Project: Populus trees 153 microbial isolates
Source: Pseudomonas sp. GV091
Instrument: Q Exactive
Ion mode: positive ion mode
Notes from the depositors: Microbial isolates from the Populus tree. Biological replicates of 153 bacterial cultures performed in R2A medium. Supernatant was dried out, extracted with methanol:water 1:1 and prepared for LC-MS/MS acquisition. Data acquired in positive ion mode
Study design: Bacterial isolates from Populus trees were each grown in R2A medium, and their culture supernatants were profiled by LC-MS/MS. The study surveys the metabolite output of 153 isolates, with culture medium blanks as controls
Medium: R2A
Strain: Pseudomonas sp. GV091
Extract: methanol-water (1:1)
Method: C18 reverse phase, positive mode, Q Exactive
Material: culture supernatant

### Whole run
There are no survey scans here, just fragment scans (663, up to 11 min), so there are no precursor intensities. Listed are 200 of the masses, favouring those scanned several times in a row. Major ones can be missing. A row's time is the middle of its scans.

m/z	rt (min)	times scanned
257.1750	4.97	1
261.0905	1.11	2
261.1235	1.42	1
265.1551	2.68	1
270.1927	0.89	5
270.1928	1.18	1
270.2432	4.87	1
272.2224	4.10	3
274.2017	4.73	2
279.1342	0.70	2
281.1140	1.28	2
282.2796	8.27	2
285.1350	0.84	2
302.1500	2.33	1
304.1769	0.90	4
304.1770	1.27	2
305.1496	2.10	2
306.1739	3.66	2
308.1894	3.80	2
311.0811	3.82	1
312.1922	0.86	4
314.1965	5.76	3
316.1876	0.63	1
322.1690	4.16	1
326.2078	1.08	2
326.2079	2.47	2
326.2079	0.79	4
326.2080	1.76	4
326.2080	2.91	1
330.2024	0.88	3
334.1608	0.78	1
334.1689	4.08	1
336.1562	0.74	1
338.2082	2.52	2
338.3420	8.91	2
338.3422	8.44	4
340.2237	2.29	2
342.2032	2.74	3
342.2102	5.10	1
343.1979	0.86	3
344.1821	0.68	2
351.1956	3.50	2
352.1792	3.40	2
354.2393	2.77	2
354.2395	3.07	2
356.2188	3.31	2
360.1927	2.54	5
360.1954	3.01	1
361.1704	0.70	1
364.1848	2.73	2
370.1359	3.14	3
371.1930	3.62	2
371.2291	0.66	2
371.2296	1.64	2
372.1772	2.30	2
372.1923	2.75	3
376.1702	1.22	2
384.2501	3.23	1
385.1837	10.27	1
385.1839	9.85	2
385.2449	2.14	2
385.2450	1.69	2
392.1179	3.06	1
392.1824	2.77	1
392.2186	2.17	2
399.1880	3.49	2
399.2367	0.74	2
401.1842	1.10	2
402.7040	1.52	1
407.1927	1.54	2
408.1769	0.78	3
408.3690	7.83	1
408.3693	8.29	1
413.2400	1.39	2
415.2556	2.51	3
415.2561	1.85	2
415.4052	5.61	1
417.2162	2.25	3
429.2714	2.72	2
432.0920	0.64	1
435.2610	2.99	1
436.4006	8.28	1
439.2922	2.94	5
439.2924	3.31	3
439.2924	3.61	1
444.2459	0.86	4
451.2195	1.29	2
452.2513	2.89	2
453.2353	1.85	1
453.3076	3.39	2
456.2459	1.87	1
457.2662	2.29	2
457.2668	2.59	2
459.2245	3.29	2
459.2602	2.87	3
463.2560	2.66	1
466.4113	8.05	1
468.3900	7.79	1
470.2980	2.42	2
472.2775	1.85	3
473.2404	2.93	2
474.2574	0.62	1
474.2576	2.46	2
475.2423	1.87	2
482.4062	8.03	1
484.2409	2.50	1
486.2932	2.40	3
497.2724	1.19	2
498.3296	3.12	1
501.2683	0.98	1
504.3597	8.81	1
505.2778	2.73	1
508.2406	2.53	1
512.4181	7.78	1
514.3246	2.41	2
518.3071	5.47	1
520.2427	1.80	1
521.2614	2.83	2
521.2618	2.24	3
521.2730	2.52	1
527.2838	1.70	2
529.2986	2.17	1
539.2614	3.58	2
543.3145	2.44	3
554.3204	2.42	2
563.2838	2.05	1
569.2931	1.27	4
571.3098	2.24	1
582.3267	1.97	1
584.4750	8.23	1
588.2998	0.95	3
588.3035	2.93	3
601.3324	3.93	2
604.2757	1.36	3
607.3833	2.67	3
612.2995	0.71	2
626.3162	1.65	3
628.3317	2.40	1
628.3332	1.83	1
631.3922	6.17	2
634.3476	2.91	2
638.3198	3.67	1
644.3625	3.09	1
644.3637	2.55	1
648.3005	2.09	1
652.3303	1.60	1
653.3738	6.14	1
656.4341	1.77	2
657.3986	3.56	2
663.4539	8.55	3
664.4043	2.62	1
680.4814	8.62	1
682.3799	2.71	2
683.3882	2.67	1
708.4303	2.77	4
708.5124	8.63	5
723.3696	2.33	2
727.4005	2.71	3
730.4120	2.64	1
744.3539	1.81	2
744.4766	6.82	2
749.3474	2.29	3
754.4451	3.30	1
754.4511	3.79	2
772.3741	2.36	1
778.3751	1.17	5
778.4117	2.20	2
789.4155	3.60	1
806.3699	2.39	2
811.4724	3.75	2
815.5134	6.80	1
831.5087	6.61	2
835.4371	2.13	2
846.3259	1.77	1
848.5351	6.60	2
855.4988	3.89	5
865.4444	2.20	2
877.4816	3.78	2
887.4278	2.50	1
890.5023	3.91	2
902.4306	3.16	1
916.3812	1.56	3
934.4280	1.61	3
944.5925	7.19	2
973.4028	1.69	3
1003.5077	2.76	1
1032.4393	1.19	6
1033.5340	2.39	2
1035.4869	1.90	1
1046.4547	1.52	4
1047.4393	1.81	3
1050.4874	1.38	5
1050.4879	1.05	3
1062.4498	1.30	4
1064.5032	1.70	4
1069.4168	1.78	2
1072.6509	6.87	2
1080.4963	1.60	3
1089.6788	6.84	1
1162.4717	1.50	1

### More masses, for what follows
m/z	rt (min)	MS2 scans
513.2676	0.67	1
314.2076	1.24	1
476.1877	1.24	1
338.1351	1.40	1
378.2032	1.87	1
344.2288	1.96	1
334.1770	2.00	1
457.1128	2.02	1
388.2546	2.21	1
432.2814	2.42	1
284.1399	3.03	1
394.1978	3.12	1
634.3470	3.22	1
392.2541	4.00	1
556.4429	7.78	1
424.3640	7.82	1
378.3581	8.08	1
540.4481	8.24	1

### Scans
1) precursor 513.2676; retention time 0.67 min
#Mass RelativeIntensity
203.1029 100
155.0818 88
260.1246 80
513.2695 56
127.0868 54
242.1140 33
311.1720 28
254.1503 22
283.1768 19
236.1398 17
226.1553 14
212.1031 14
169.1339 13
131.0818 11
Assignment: [M+H]+ of C22H36N6O8; probably CC(C)C(NC(=O)C1CCCN1C(=O)CN)C(=O)NCC(=O)N1CCCC1C(=O)NC(CO)C(=O)O or a near isomer. Likely class: Polypeptides.
Fragment ions: 513.2695 C22H37N6O8+ precursor | 311.1720 C14H23N4O4+ | 283.1768 C13H23N4O3+ | 260.1246 C10H18N3O5+ | 254.1503 C12H20N3O3+ | 242.1140 C10H16N3O4+ | 236.1398 C12H18N3O2+ | 226.1553 C11H20N3O2+ | 212.1031 C9H14N3O3+ | 203.1029 C8H15N2O4+ | 169.1339 C9H17N2O+ | 155.0818 C7H11N2O2+ | 131.0818 C5H11N2O2+ | 127.0868 C6H11N2O+

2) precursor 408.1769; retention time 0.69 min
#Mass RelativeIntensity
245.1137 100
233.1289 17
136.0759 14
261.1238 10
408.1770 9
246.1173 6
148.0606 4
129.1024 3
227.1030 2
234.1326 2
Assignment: [M+H]+ of C19H25N3O7; probably Tyr-Pro-Glu, NC(Cc1ccc(O)cc1)C(=O)N1CCCC1C(=O)NC(CCC(=O)O)C(=O)O or a near isomer. Likely class: Polypeptides.
Fragment ions: 408.1770 C19H26N3O7+ precursor | 261.1238 C14H17N2O3+ | 245.1137 C10H17N2O5+ | 233.1289 C13H17N2O2+ | 136.0759 C8H10NO+

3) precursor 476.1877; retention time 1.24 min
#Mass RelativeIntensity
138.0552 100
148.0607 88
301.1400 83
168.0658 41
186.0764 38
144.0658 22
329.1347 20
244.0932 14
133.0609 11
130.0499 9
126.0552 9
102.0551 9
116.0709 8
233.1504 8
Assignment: [M+H]+ of C19H29N3O11. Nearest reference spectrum (anNAM)-Ae, CC(=O)NC1C2OCC(O2)C(O)C1OC(C)C(=O)NC(C)C(=O)NC(CCC(=O)O)C(=O)O; the fit is partial, so an isomer is as likely. Compound class: Organic acids and derivatives > Carboxylic acids and derivatives.
Fragment ions: 329.1347 C14H21N2O7+ | 301.1400 C13H21N2O6+ | 186.0764 C8H12NO4+ | 168.0658 C8H10NO3+ | 148.0607 C5H10NO4+ | 144.0658 C6H10NO3+ | 138.0552 C7H8NO2+ | 130.0499 C5H8NO3+ | 126.0552 C6H8NO2+ | 116.0709 C5H10NO2+ | 102.0551 C4H8NO2+

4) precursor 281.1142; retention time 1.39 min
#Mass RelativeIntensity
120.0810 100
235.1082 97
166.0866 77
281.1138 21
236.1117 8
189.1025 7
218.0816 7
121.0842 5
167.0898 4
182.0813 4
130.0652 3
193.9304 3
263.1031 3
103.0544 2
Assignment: Formula C13H16N2O5, ion [M+H]+. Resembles Asp-Phe (NC(CC(=O)O)C(=O)NC(Cc1ccccc1)C(=O)O) but not peak for peak; possibly an isomer. (Organic acids and derivatives / Carboxylic acids and derivatives).
Fragment ions: 281.1138 C13H17N2O5+ precursor | 235.1082 C12H15N2O3+ loss of CH2O2 | 166.0866 C9H12NO2+ | 130.0652 C9H8N+ | 120.0810 C8H10N+ | 103.0544 C8H7+

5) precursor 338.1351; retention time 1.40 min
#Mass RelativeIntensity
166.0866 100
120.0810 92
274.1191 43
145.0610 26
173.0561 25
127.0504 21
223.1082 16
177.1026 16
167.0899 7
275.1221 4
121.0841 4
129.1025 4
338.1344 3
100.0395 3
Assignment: [M+H]+ of C15H19N3O6; a weak lead is Asp-Gly-Phe, NC(CC(=O)O)C(=O)NCC(=O)NC(Cc1ccccc1)C(=O)O or something close to it.
Fragment ions: 338.1344 C15H20N3O6+ precursor | 274.1191 C14H16N3O3+ loss of CH2O2 + H2O | 223.1082 C11H15N2O3+ | 177.1026 C10H13N2O+ | 173.0561 C6H9N2O4+ | 166.0866 C9H12NO2+ | 145.0610 C5H9N2O3+ | 127.0504 C5H7N2O2+ | 120.0810 C8H10N+

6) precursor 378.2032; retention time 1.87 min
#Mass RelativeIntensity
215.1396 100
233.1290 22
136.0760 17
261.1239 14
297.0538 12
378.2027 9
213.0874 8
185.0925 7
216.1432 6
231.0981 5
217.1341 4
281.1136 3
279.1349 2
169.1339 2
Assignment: [M+H]+ of C19H27N3O5; probably Tyr-Pro-Val, CC(C)C(NC(=O)C1CCCN1C(=O)C(N)Cc1ccc(O)cc1)C(=O)O or a near isomer. Likely class: Carboxylic acids and derivatives.
Fragment ions: 378.2027 C19H28N3O5+ precursor | 261.1239 C14H17N2O3+ | 233.1290 C13H17N2O2+ | 231.0981 C9H15N2O5+ | 215.1396 C10H19N2O3+ | 213.0874 C9H13N2O4+ | 185.0925 C8H13N2O3+ | 136.0760 C8H10NO+

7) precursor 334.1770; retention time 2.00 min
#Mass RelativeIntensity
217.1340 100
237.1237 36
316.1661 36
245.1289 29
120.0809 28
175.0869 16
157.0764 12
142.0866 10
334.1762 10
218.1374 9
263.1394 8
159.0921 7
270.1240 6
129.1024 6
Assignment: [M+H]+ of C17H23N3O4; a weak lead is Pro-Phe-Ala, CC(NC(=O)C(Cc1ccccc1)NC(=O)C1CCCN1)C(=O)O or something close to it. Likely class: Polypeptides.
Chance of each structure for C17H23N3O4 [M+H]+: Pro-Phe-Ala, CC(NC(=O)C(Cc1ccccc1)NC(=O)C1CCCN1)C(=O)O: 0.37 | something else: 0.63
Fragment ions: 334.1762 C17H24N3O4+ precursor | 316.1661 C17H22N3O3+ loss of H2O | 270.1240 C15H16N3O2+ | 263.1394 C14H19N2O3+ loss of C3H5NO | 245.1289 C14H17N2O2+ loss of C3H7NO2 | 237.1237 C12H17N2O3+ loss of C5H7NO | 217.1340 C13H17N2O+ | 175.0869 C10H11N2O+ | 159.0921 C10H11N2+ | 157.0764 C10H9N2+ | 142.0866 C7H12NO2+ | 129.1024 C6H13N2O+ | 120.0809 C8H10N+

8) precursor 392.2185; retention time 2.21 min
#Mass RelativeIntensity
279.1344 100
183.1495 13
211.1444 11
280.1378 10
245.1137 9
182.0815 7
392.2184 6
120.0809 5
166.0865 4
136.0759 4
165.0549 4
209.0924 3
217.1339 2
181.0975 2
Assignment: [M+H]+ of C20H29N3O5; a weak lead is Ile-Pro-Tyr, CCC(C)C(N)C(=O)N1CCCC1C(=O)NC(Cc1ccc(O)cc1)C(=O)O or something close to it. Likely class: Carboxylic acids and derivatives.
Chance of each structure for C20H29N3O5 [M+H]+: Ile-Pro-Tyr, CCC(C)C(N)C(=O)N1CCCC1C(=O)NC(Cc1ccc(O)cc1)C(=O)O: 0.16 | Leu-Pro-Tyr, CC(C)CC(N)C(=O)N1CCCC1C(=O)NC(Cc1ccc(O)cc1)C(=O)O: 0.11 | something else: 0.73
Fragment ions: 392.2184 C20H30N3O5+ precursor | 279.1344 C14H19N2O4+ | 245.1137 C10H17N2O5+ | 211.1444 C11H19N2O2+ | 183.1495 C10H19N2O+ | 182.0815 C9H12NO3+ | 166.0865 C9H12NO2+ | 120.0809 C8H10N+

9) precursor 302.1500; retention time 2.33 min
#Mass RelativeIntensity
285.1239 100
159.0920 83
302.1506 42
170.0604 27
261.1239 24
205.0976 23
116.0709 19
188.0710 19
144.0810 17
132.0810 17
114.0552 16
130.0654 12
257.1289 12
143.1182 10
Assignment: C16H19N3O3, [M+H]+: trp-pro or an isomer (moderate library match). NC(Cc1c[nH]c2ccccc12)C(=O)N1CCCC1C(=O)O. (Carboxylic acids and derivatives).
Fragment ions: 302.1506 C16H20N3O3+ precursor | 285.1239 C16H17N2O3+ loss of NH3 | 257.1289 C15H17N2O2+ loss of CH3NO | 170.0604 C11H8NO+ | 159.0920 C10H11N2+ | 144.0810 C10H10N+ | 132.0810 C9H10N+

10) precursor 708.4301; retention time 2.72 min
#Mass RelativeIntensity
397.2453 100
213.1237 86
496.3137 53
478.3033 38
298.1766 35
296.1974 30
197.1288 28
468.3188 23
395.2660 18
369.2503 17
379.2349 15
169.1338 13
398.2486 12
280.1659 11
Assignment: [M+H]+ of C34H57N7O9; probably CC(C)C(NC(=O)C(NC(=O)C1CCCN1C(=O)C(N)C(C)O)C(C)C)C(=O)NC(C(=O)N1CCCC1C(=O)N1CCCC1C(=O)O)C(C)C or a near isomer. Likely class: Polypeptides.
Fragment ions: 496.3137 C24H42N5O6+ | 397.2453 C19H33N4O5+ | 395.2660 C20H35N4O4+ | 379.2349 C19H31N4O4+ | 369.2503 C18H33N4O4+ | 296.1974 C15H26N3O3+ | 280.1659 C14H22N3O3+ | 213.1237 C10H17N2O3+ | 197.1288 C10H17N2O2+ | 169.1338 C9H17N2O+

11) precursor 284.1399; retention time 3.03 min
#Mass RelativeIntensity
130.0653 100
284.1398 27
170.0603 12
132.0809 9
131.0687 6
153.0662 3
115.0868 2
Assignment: [M+H]+, C16H17N3O2, c1cccc2c(CC3NC(=O)C4CCCN4C3=O)c[nH]c12, cyclo(L-Trp-L-Pro) [level 2]. Belongs to Carboxylic acids and derivatives.
Fragment ions: 284.1398 C16H18N3O2+ precursor | 170.0603 C11H8NO+ | 153.0662 C7H9N2O2+ from *C1NC(=O)C2CCCN2C1=O | 132.0809 C9H10N+ from *Cc1c[nH]c2ccccc12 | 130.0653 C9H8N+ indolylmethyl (quinolinium) | 115.0868 C5H11N2O+

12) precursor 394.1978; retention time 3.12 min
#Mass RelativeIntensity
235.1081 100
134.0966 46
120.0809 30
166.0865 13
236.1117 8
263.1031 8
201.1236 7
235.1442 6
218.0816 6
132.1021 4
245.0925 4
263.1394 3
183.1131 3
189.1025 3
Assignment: [M+H]+ of C19H27N3O6; a weak lead is Leu-Asp-Phe, CC(C)CC(N)C(=O)NC(CC(=O)O)C(=O)NC(Cc1ccccc1)C(=O)O or something close to it.
Fragment ions: 263.1031 C13H15N2O4+ | 235.1442 C13H19N2O2+ | 235.1081 C12H15N2O3+ | 218.0816 C12H12NO3+ | 201.1236 C9H17N2O3+ | 166.0865 C9H12NO2+ | 134.0966 C9H12N+ | 132.1021 C6H14NO2+ | 120.0809 C8H10N+

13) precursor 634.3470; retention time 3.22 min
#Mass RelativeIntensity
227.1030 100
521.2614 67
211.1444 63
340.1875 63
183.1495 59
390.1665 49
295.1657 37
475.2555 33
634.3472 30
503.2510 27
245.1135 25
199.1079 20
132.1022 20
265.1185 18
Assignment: [M+H]+ of C31H47N5O9; a weak lead is CCC(C)C(NC(=O)C(Cc1ccc(O)cc1)NC(=O)C(CC(C)C)NC(=O)C1CCCN1C(=O)C(N)CCC(=O)O)C(=O)O or something close to it. Likely class: Polypeptides.
Fragment ions: 634.3472 C31H48N5O9+ precursor | 521.2614 C25H37N4O8+ | 503.2510 C25H35N4O7+ | 475.2555 C24H35N4O6+ | 390.1665 C19H24N3O6+ | 340.1875 C16H26N3O5+ | 295.1657 C15H23N2O4+ | 265.1185 C13H17N2O4+ | 245.1135 C10H17N2O5+ | 227.1030 C10H15N2O4+ | 211.1444 C11H19N2O2+ | 199.1079 C9H15N2O3+ | 183.1495 C10H19N2O+ | 132.1022 C6H14NO2+

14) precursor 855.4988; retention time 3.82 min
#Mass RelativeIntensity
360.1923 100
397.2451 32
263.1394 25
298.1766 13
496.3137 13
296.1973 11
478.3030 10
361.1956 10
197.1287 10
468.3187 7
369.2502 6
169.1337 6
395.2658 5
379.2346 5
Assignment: [M+H]+ of C43H66N8O10; a weak lead is CC(C)C(NC(=O)C(NC(=O)C1CCCN1C(=O)C(N)C(C)O)C(C)C)C(=O)NC(C(=O)N1CCCC1C(=O)N1CCCC1C(=O)NC(Cc1ccccc1)C(=O)O)C(C)C or something close to it. Likely class: Polypeptides.
Fragment ions: 296.1973 C15H26N3O3+ | 263.1394 C14H19N2O3+ | 197.1287 C10H17N2O2+ | 169.1337 C9H17N2O+

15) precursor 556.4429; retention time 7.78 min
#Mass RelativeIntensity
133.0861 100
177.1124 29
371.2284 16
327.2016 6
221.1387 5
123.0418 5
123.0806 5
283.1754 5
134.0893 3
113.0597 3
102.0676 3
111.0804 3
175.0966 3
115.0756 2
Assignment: [M+NH4]+ of C28H58O9; a weak lead is Octaethylene glycol monododecyl ether, CCCCCCCCCCCCOCCOCCOCCOCCOCCOCCOCCOCCO or something close to it. Likely class: Organooxygen compounds.
Fragment ions: 371.2284 C16H35O9+ | 327.2016 C14H31O8+ | 283.1754 C12H27O7+ | 221.1387 C10H21O5+ | 177.1124 C8H17O4+ | 133.0861 C6H13O3+ | 123.0806 C8H11O+

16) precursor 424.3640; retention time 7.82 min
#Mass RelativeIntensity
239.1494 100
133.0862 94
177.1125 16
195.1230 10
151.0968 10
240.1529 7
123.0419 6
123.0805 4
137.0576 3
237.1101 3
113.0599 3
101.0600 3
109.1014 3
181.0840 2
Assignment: [M+NH4]+ of C22H46O6; probably Laureth-5, CCCCCCCCCCCCOCCOCCOCCOCCOCCO or a near isomer. Likely class: Organooxygen compounds.
Chance of each structure for C22H46O6 [M+NH4]+: Laureth-5, CCCCCCCCCCCCOCCOCCOCCOCCOCCO: 0.44 | CCCCCCCCCCC(C)OCCOCCOCCOCCOCCO: 0.17 | CCCCCCCCCC(CC)OCCOCCOCCOCCOCCO: 0.04 | CCCCCCCC(CCCC)OCCOCCOCCOCCOCCO: 0.03 | something else: 0.32
Fragment ions: 239.1494 C10H23O6+ | 195.1230 C8H19O5+ | 151.0968 C6H15O4+

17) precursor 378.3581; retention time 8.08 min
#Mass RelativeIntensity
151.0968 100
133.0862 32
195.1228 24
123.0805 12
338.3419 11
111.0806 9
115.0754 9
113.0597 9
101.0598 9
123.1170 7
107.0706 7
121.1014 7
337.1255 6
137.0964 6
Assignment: [M+NH4]+ of C21H44O4; a weak lead is 2-[2-(2-pentadecoxyethoxy)ethoxy]ethanol, CCCCCCCCCCCCCCCOCCOCCOCCO or something close to it.
Fragment ions: 151.0968 C6H15O4+ | 137.0964 C9H13O+ | 123.1170 C9H15+ | 123.0805 C8H11O+ | 121.1014 C9H13+ | 115.0754 C6H11O2+ | 113.0597 C6H9O2+ | 111.0806 C7H11O+ | 107.0706 C4H11O3+ | 101.0598 C5H9O2+

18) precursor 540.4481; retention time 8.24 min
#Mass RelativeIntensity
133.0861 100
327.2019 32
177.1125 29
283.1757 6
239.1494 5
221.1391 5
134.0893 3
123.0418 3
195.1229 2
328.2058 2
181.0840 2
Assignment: [M+NH4]+ of C28H58O8; a weak lead is CCCCCCCCCCCCCCOCCOCCOCCOCCOCCOCCOCCO or something close to it. Likely class: Organooxygen compounds.
Fragment ions: 327.2019 C14H31O8+ | 283.1757 C12H27O7+ | 239.1494 C10H23O6+

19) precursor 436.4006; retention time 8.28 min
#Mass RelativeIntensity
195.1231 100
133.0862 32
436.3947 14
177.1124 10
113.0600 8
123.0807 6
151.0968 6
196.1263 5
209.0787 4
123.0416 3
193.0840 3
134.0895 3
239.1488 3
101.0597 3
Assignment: [M+NH4]+ of C24H50O5; a weak lead is 2-[2-[2-(2-hexadecoxyethoxy)ethoxy]ethoxy]ethanol, CCCCCCCCCCCCCCCCOCCOCCOCCOCCO or something close to it. Likely class: Organooxygen compounds.
Fragment ions: 195.1231 C8H19O5+ | 151.0968 C6H15O4+ | 123.0807 C8H11O+ | 113.0600 C6H9O2+

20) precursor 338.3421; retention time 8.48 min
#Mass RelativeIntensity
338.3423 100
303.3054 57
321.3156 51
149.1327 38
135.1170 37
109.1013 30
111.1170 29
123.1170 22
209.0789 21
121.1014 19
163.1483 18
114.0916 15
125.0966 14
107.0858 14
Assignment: Level 3: C22H43NO | [M+H]+ | FA 22:1 amide or isomer. Compound class: fatty acid amide.
Fragment ions: 338.3423 C22H44NO+ precursor | 321.3156 C22H41O+ loss of NH3 | 303.3054 C22H39+ loss of H2O + NH3 | 163.1483 C12H19+ | 149.1327 C11H17+ | 135.1170 C10H15+ | 123.1170 C9H15+ | 121.1014 C9H13+ | 114.0916 C6H12NO+ | 111.1170 C8H15+ | 109.1013 C8H13+

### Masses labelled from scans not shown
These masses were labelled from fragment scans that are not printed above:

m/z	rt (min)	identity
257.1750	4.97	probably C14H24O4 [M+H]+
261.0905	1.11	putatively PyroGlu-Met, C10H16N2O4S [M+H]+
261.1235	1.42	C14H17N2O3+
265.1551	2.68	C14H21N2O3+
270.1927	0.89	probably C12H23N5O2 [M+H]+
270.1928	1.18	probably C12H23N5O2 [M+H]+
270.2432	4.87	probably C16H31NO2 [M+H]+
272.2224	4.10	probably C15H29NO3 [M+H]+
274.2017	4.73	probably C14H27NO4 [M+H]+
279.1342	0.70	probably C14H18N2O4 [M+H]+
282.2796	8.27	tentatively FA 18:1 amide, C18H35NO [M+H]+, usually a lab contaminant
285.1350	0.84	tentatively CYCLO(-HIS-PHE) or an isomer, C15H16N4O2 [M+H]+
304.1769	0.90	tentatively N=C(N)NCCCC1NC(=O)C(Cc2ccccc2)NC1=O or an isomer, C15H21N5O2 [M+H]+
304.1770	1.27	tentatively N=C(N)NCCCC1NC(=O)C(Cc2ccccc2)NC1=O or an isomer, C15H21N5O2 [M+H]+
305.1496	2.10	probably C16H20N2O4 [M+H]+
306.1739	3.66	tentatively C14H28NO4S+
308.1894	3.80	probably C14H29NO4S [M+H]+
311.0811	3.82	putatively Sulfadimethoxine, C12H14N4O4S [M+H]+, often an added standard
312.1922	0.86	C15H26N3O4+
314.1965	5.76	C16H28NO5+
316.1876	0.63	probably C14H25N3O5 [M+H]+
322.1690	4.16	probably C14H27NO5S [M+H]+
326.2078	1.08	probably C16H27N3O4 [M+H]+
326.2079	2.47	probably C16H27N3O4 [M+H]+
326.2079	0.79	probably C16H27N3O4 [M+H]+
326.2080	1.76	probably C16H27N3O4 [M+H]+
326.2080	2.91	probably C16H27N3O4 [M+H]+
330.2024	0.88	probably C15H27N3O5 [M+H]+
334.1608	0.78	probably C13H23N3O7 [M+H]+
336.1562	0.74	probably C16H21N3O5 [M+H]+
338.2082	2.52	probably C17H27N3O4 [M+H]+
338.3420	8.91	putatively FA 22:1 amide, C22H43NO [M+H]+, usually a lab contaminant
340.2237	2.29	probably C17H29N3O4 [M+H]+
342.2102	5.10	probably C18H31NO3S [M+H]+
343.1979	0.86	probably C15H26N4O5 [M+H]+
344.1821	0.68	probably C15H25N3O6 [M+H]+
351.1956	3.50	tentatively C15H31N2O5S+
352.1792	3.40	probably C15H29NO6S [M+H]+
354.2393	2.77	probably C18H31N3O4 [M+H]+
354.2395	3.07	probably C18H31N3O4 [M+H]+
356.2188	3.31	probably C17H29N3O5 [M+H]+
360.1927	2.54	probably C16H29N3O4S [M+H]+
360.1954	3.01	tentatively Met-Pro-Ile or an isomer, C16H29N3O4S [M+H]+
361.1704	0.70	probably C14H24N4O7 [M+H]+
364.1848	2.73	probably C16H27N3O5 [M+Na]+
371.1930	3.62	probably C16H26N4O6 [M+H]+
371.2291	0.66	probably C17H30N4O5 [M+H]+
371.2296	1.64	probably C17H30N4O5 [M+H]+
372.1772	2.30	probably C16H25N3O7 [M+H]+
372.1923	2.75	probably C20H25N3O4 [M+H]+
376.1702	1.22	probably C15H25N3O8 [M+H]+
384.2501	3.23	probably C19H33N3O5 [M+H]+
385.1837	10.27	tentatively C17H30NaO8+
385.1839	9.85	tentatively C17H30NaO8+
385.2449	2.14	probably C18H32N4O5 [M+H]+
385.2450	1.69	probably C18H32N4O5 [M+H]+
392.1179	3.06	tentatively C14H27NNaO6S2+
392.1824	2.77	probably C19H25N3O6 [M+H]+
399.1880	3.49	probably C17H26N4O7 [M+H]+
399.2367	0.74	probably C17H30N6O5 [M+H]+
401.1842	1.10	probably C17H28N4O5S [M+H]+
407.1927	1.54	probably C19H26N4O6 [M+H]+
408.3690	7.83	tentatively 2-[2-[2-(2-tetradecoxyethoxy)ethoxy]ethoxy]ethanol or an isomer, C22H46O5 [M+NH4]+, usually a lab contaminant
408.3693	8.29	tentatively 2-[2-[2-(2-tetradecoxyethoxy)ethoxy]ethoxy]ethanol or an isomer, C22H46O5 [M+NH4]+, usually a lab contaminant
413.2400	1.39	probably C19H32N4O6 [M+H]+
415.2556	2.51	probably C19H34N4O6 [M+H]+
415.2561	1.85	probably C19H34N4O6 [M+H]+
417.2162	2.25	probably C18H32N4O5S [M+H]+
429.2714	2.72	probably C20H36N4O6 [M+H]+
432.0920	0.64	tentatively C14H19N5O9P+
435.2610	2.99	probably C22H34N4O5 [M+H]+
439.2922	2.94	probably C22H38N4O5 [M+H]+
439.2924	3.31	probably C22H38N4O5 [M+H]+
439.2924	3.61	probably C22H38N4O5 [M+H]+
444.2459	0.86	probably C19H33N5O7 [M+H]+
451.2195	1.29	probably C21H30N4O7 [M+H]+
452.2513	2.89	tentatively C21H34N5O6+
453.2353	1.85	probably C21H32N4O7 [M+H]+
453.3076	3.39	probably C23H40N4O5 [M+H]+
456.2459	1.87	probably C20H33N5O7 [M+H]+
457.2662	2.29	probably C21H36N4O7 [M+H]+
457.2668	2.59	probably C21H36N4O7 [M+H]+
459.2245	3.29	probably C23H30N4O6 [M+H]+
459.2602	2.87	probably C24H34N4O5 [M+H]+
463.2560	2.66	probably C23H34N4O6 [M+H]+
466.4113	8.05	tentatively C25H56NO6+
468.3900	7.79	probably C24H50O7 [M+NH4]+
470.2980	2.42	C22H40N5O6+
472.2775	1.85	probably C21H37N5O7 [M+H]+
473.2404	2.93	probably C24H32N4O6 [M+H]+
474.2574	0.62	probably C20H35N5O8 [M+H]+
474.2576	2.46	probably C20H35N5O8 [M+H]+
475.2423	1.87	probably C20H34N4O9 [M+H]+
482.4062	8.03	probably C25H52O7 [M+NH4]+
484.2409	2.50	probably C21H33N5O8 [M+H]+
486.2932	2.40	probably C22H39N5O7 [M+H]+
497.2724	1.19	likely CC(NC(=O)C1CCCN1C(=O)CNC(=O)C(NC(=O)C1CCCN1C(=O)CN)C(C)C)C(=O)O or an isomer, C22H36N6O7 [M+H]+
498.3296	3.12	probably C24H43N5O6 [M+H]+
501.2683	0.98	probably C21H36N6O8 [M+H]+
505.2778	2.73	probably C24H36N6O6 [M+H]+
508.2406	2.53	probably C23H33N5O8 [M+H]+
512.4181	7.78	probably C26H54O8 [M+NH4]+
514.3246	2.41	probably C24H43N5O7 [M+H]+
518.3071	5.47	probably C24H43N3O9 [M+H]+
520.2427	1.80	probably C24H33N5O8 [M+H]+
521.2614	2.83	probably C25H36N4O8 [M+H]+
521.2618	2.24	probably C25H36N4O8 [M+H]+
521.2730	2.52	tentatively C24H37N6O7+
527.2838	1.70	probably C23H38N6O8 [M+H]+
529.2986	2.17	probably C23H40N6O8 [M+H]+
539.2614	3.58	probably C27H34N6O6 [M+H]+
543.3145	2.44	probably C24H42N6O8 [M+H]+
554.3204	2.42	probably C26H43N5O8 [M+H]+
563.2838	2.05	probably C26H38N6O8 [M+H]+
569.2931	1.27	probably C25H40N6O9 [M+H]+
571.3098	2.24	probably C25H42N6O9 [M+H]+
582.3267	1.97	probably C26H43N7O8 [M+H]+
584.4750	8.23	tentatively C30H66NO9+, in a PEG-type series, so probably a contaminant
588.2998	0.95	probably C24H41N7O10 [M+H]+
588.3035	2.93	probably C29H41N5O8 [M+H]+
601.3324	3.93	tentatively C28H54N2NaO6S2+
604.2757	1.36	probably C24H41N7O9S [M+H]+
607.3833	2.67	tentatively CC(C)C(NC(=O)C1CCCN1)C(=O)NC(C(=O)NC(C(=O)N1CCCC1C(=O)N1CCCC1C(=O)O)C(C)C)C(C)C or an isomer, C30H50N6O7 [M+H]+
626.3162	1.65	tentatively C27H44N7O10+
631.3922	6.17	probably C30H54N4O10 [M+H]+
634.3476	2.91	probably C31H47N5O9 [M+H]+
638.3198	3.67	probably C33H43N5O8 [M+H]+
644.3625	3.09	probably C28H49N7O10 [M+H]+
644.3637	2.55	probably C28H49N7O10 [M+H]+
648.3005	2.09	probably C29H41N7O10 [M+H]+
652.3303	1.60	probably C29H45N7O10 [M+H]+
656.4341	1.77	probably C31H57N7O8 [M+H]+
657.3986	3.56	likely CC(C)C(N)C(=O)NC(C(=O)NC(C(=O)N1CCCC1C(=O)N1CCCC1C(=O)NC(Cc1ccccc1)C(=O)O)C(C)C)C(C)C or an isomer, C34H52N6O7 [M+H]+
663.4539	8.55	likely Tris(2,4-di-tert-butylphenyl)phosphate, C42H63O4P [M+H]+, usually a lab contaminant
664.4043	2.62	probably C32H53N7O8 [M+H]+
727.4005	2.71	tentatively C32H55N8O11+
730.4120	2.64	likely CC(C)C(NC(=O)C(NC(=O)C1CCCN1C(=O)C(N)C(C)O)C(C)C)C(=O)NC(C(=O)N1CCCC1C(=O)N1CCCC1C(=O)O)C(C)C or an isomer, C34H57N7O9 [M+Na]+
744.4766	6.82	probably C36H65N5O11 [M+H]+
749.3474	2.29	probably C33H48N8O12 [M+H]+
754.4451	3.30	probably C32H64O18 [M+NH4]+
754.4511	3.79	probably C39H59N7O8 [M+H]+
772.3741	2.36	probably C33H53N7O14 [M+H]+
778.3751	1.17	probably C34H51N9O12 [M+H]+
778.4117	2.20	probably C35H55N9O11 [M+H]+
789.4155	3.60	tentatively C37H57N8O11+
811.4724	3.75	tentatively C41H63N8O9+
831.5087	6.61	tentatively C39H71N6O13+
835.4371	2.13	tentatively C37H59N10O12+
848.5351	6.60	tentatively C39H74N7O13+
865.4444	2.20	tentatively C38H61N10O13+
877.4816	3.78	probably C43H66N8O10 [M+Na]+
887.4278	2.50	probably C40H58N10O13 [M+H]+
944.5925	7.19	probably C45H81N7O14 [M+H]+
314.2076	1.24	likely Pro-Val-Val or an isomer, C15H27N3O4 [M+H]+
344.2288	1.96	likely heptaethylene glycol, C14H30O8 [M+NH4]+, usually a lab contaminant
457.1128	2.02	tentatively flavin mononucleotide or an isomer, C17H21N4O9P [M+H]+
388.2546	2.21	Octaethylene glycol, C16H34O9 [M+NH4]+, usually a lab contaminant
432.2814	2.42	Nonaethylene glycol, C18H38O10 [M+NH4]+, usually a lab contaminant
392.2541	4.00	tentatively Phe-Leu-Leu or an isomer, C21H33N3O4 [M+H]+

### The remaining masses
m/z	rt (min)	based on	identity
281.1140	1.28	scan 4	tentatively Asp-Phe or an isomer, C13H16N2O5 [M+H]+
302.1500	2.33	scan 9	tentatively trp-pro or an isomer, C16H19N3O3 [M+H]+
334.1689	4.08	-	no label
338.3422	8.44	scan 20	tentatively FA 22:1 amide or an isomer, C22H43NO [M+H]+, usually a lab contaminant
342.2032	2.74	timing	probably [M+H]+ of the molecule that gives 364.1848 (C16H27N3O5)
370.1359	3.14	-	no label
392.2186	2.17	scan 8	tentatively Ile-Pro-Tyr or an isomer, C20H29N3O5 [M+H]+
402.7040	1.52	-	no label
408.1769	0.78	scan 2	likely Tyr-Pro-Glu or an isomer, C19H25N3O7 [M+H]+
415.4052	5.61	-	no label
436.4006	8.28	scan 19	tentatively 2-[2-[2-(2-hexadecoxyethoxy)ethoxy]ethoxy]ethanol or an isomer, C24H50O5 [M+NH4]+, usually a lab contaminant
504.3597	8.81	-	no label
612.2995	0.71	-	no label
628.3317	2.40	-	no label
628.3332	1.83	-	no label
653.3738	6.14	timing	probably [M+Na]+ of the molecule that gives 631.3922 (C30H54N4O10)
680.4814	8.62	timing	probably [M+NH4]+ of the molecule that gives 663.4539 (likely Tris(2,4-di-tert-butylphenyl)phosphate), usually a lab contaminant
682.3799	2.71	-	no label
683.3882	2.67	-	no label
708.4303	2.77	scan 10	likely CC(C)C(NC(=O)C(NC(=O)C1CCCN1C(=O)C(N)C(C)O)C(C)C)C(=O)NC(C(=O)N1CCCC1C(=O)N1CCCC1C(=O)O)C(C)C or an isomer, C34H57N7O9 [M+H]+
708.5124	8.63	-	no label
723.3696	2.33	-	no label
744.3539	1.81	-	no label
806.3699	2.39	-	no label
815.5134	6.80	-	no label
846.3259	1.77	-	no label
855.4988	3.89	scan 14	tentatively CC(C)C(NC(=O)C(NC(=O)C1CCCN1C(=O)C(N)C(C)O)C(C)C)C(=O)NC(C(=O)N1CCCC1C(=O)N1CCCC1C(=O)NC(Cc1ccccc1)C(=O)O)C(C)C or an isomer, C43H66N8O10 [M+H]+
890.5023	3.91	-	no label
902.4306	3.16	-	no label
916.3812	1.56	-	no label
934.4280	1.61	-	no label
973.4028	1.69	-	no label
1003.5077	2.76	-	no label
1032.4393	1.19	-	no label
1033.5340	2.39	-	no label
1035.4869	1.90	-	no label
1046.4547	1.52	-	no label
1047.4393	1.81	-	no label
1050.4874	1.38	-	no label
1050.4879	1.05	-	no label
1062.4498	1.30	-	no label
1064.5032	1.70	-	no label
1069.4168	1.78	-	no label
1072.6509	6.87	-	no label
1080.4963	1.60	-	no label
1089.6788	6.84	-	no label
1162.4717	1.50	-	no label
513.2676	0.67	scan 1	likely CC(C)C(NC(=O)C1CCCN1C(=O)CN)C(=O)NCC(=O)N1CCCC1C(=O)NC(CO)C(=O)O or an isomer, C22H36N6O8 [M+H]+
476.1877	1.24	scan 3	tentatively (anNAM)-Ae or an isomer, C19H29N3O11 [M+H]+
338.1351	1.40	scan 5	tentatively Asp-Gly-Phe or an isomer, C15H19N3O6 [M+H]+
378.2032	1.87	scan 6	likely Tyr-Pro-Val or an isomer, C19H27N3O5 [M+H]+
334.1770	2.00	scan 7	tentatively Pro-Phe-Ala or an isomer, C17H23N3O4 [M+H]+
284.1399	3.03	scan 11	putatively cyclo(L-Trp-L-Pro), C16H17N3O2 [M+H]+
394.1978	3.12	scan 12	tentatively Leu-Asp-Phe or an isomer, C19H27N3O6 [M+H]+
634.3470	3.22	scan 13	tentatively CCC(C)C(NC(=O)C(Cc1ccc(O)cc1)NC(=O)C(CC(C)C)NC(=O)C1CCCN1C(=O)C(N)CCC(=O)O)C(=O)O or an isomer, C31H47N5O9 [M+H]+
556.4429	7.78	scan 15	tentatively Octaethylene glycol monododecyl ether or an isomer, C28H58O9 [M+NH4]+, usually a lab contaminant
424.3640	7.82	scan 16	likely Laureth-5 or an isomer, C22H46O6 [M+NH4]+, usually a lab contaminant
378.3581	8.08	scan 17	tentatively 2-[2-(2-pentadecoxyethoxy)ethoxy]ethanol or an isomer, C21H44O4 [M+NH4]+, usually a lab contaminant
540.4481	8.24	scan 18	tentatively CCCCCCCCCCCCCCOCCOCCOCCOCCOCCOCCOCCO or an isomer, C28H58O8 [M+NH4]+, usually a lab contaminant

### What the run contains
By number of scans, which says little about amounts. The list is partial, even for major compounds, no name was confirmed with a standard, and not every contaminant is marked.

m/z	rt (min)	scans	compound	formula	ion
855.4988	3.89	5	tentatively CC(C)C(NC(=O)C(NC(=O)C1CCCN1C(=O)C(N)C(C)O)C(C)C)C(=O)NC(C(=O)N1CCCC1C(=O)N1CCCC1C(=O)NC(Cc1ccccc1)C(=O)O)C(C)C or an isomer	C43H66N8O10	[M+H]+
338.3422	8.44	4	tentatively FA 22:1 amide or an isomer, usually a lab contaminant	C22H43NO	[M+H]+
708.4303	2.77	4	likely CC(C)C(NC(=O)C(NC(=O)C1CCCN1C(=O)C(N)C(C)O)C(C)C)C(=O)NC(C(=O)N1CCCC1C(=O)N1CCCC1C(=O)O)C(C)C or an isomer	C34H57N7O9	[M+H]+
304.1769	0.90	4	tentatively N=C(N)NCCCC1NC(=O)C(Cc2ccccc2)NC1=O or an isomer	C15H21N5O2	[M+H]+
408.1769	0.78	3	likely Tyr-Pro-Glu or an isomer	C19H25N3O7	[M+H]+
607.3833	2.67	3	tentatively CC(C)C(NC(=O)C1CCCN1)C(=O)NC(C(=O)NC(C(=O)N1CCCC1C(=O)N1CCCC1C(=O)O)C(C)C)C(C)C or an isomer	C30H50N6O7	[M+H]+
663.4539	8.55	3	likely Tris(2,4-di-tert-butylphenyl)phosphate, usually a lab contaminant	C42H63O4P	[M+H]+
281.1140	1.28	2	tentatively Asp-Phe or an isomer	C13H16N2O5	[M+H]+
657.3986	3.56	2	likely CC(C)C(N)C(=O)NC(C(=O)NC(C(=O)N1CCCC1C(=O)N1CCCC1C(=O)NC(Cc1ccccc1)C(=O)O)C(C)C)C(C)C or an isomer	C34H52N6O7	[M+H]+
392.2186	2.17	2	tentatively Ile-Pro-Tyr or an isomer	C20H29N3O5	[M+H]+
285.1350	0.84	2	tentatively CYCLO(-HIS-PHE) or an isomer	C15H16N4O2	[M+H]+
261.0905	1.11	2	putatively PyroGlu-Met	C10H16N2O4S	[M+H]+
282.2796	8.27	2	tentatively FA 18:1 amide, usually a lab contaminant	C18H35NO	[M+H]+
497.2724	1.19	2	likely CC(NC(=O)C1CCCN1C(=O)CNC(=O)C(NC(=O)C1CCCN1C(=O)CN)C(C)C)C(=O)O or an isomer	C22H36N6O7	[M+H]+
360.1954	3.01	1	tentatively Met-Pro-Ile or an isomer	C16H29N3O4S	[M+H]+
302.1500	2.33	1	tentatively trp-pro or an isomer	C16H19N3O3	[M+H]+
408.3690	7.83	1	tentatively 2-[2-[2-(2-tetradecoxyethoxy)ethoxy]ethoxy]ethanol or an isomer, usually a lab contaminant	C22H46O5	[M+NH4]+
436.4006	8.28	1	tentatively 2-[2-[2-(2-hexadecoxyethoxy)ethoxy]ethoxy]ethanol or an isomer, usually a lab contaminant	C24H50O5	[M+NH4]+
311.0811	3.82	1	putatively Sulfadimethoxine, often an added standard	C12H14N4O4S	[M+H]+
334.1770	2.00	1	tentatively Pro-Phe-Ala or an isomer	C17H23N3O4	[M+H]+
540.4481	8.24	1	tentatively CCCCCCCCCCCCCCOCCOCCOCCOCCOCCOCCOCCO or an isomer, usually a lab contaminant	C28H58O8	[M+NH4]+
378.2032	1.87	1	likely Tyr-Pro-Val or an isomer	C19H27N3O5	[M+H]+
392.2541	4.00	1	tentatively Phe-Leu-Leu or an isomer	C21H33N3O4	[M+H]+
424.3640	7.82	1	likely Laureth-5 or an isomer, usually a lab contaminant	C22H46O6	[M+NH4]+
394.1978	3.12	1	tentatively Leu-Asp-Phe or an isomer	C19H27N3O6	[M+H]+
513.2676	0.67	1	likely CC(C)C(NC(=O)C1CCCN1C(=O)CN)C(=O)NCC(=O)N1CCCC1C(=O)NC(CO)C(=O)O or an isomer	C22H36N6O8	[M+H]+
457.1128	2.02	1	tentatively flavin mononucleotide or an isomer	C17H21N4O9P	[M+H]+
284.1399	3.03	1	putatively cyclo(L-Trp-L-Pro)	C16H17N3O2	[M+H]+
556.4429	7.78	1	tentatively Octaethylene glycol monododecyl ether or an isomer, usually a lab contaminant	C28H58O9	[M+NH4]+
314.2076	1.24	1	likely Pro-Val-Val or an isomer	C15H27N3O4	[M+H]+
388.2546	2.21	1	Octaethylene glycol, usually a lab contaminant	C16H34O9	[M+NH4]+
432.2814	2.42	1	Nonaethylene glycol, usually a lab contaminant	C18H38O10	[M+NH4]+
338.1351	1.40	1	tentatively Asp-Gly-Phe or an isomer	C15H19N3O6	[M+H]+
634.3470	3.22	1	tentatively CCC(C)C(NC(=O)C(Cc1ccc(O)cc1)NC(=O)C(CC(C)C)NC(=O)C1CCCN1C(=O)C(N)CCC(=O)O)C(=O)O or an isomer	C31H47N5O9	[M+H]+
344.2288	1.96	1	likely heptaethylene glycol, usually a lab contaminant	C14H30O8	[M+NH4]+
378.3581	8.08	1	tentatively 2-[2-(2-pentadecoxyethoxy)ethoxy]ethanol or an isomer, usually a lab contaminant	C21H44O4	[M+NH4]+
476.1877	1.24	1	tentatively (anNAM)-Ae or an isomer	C19H29N3O11	[M+H]+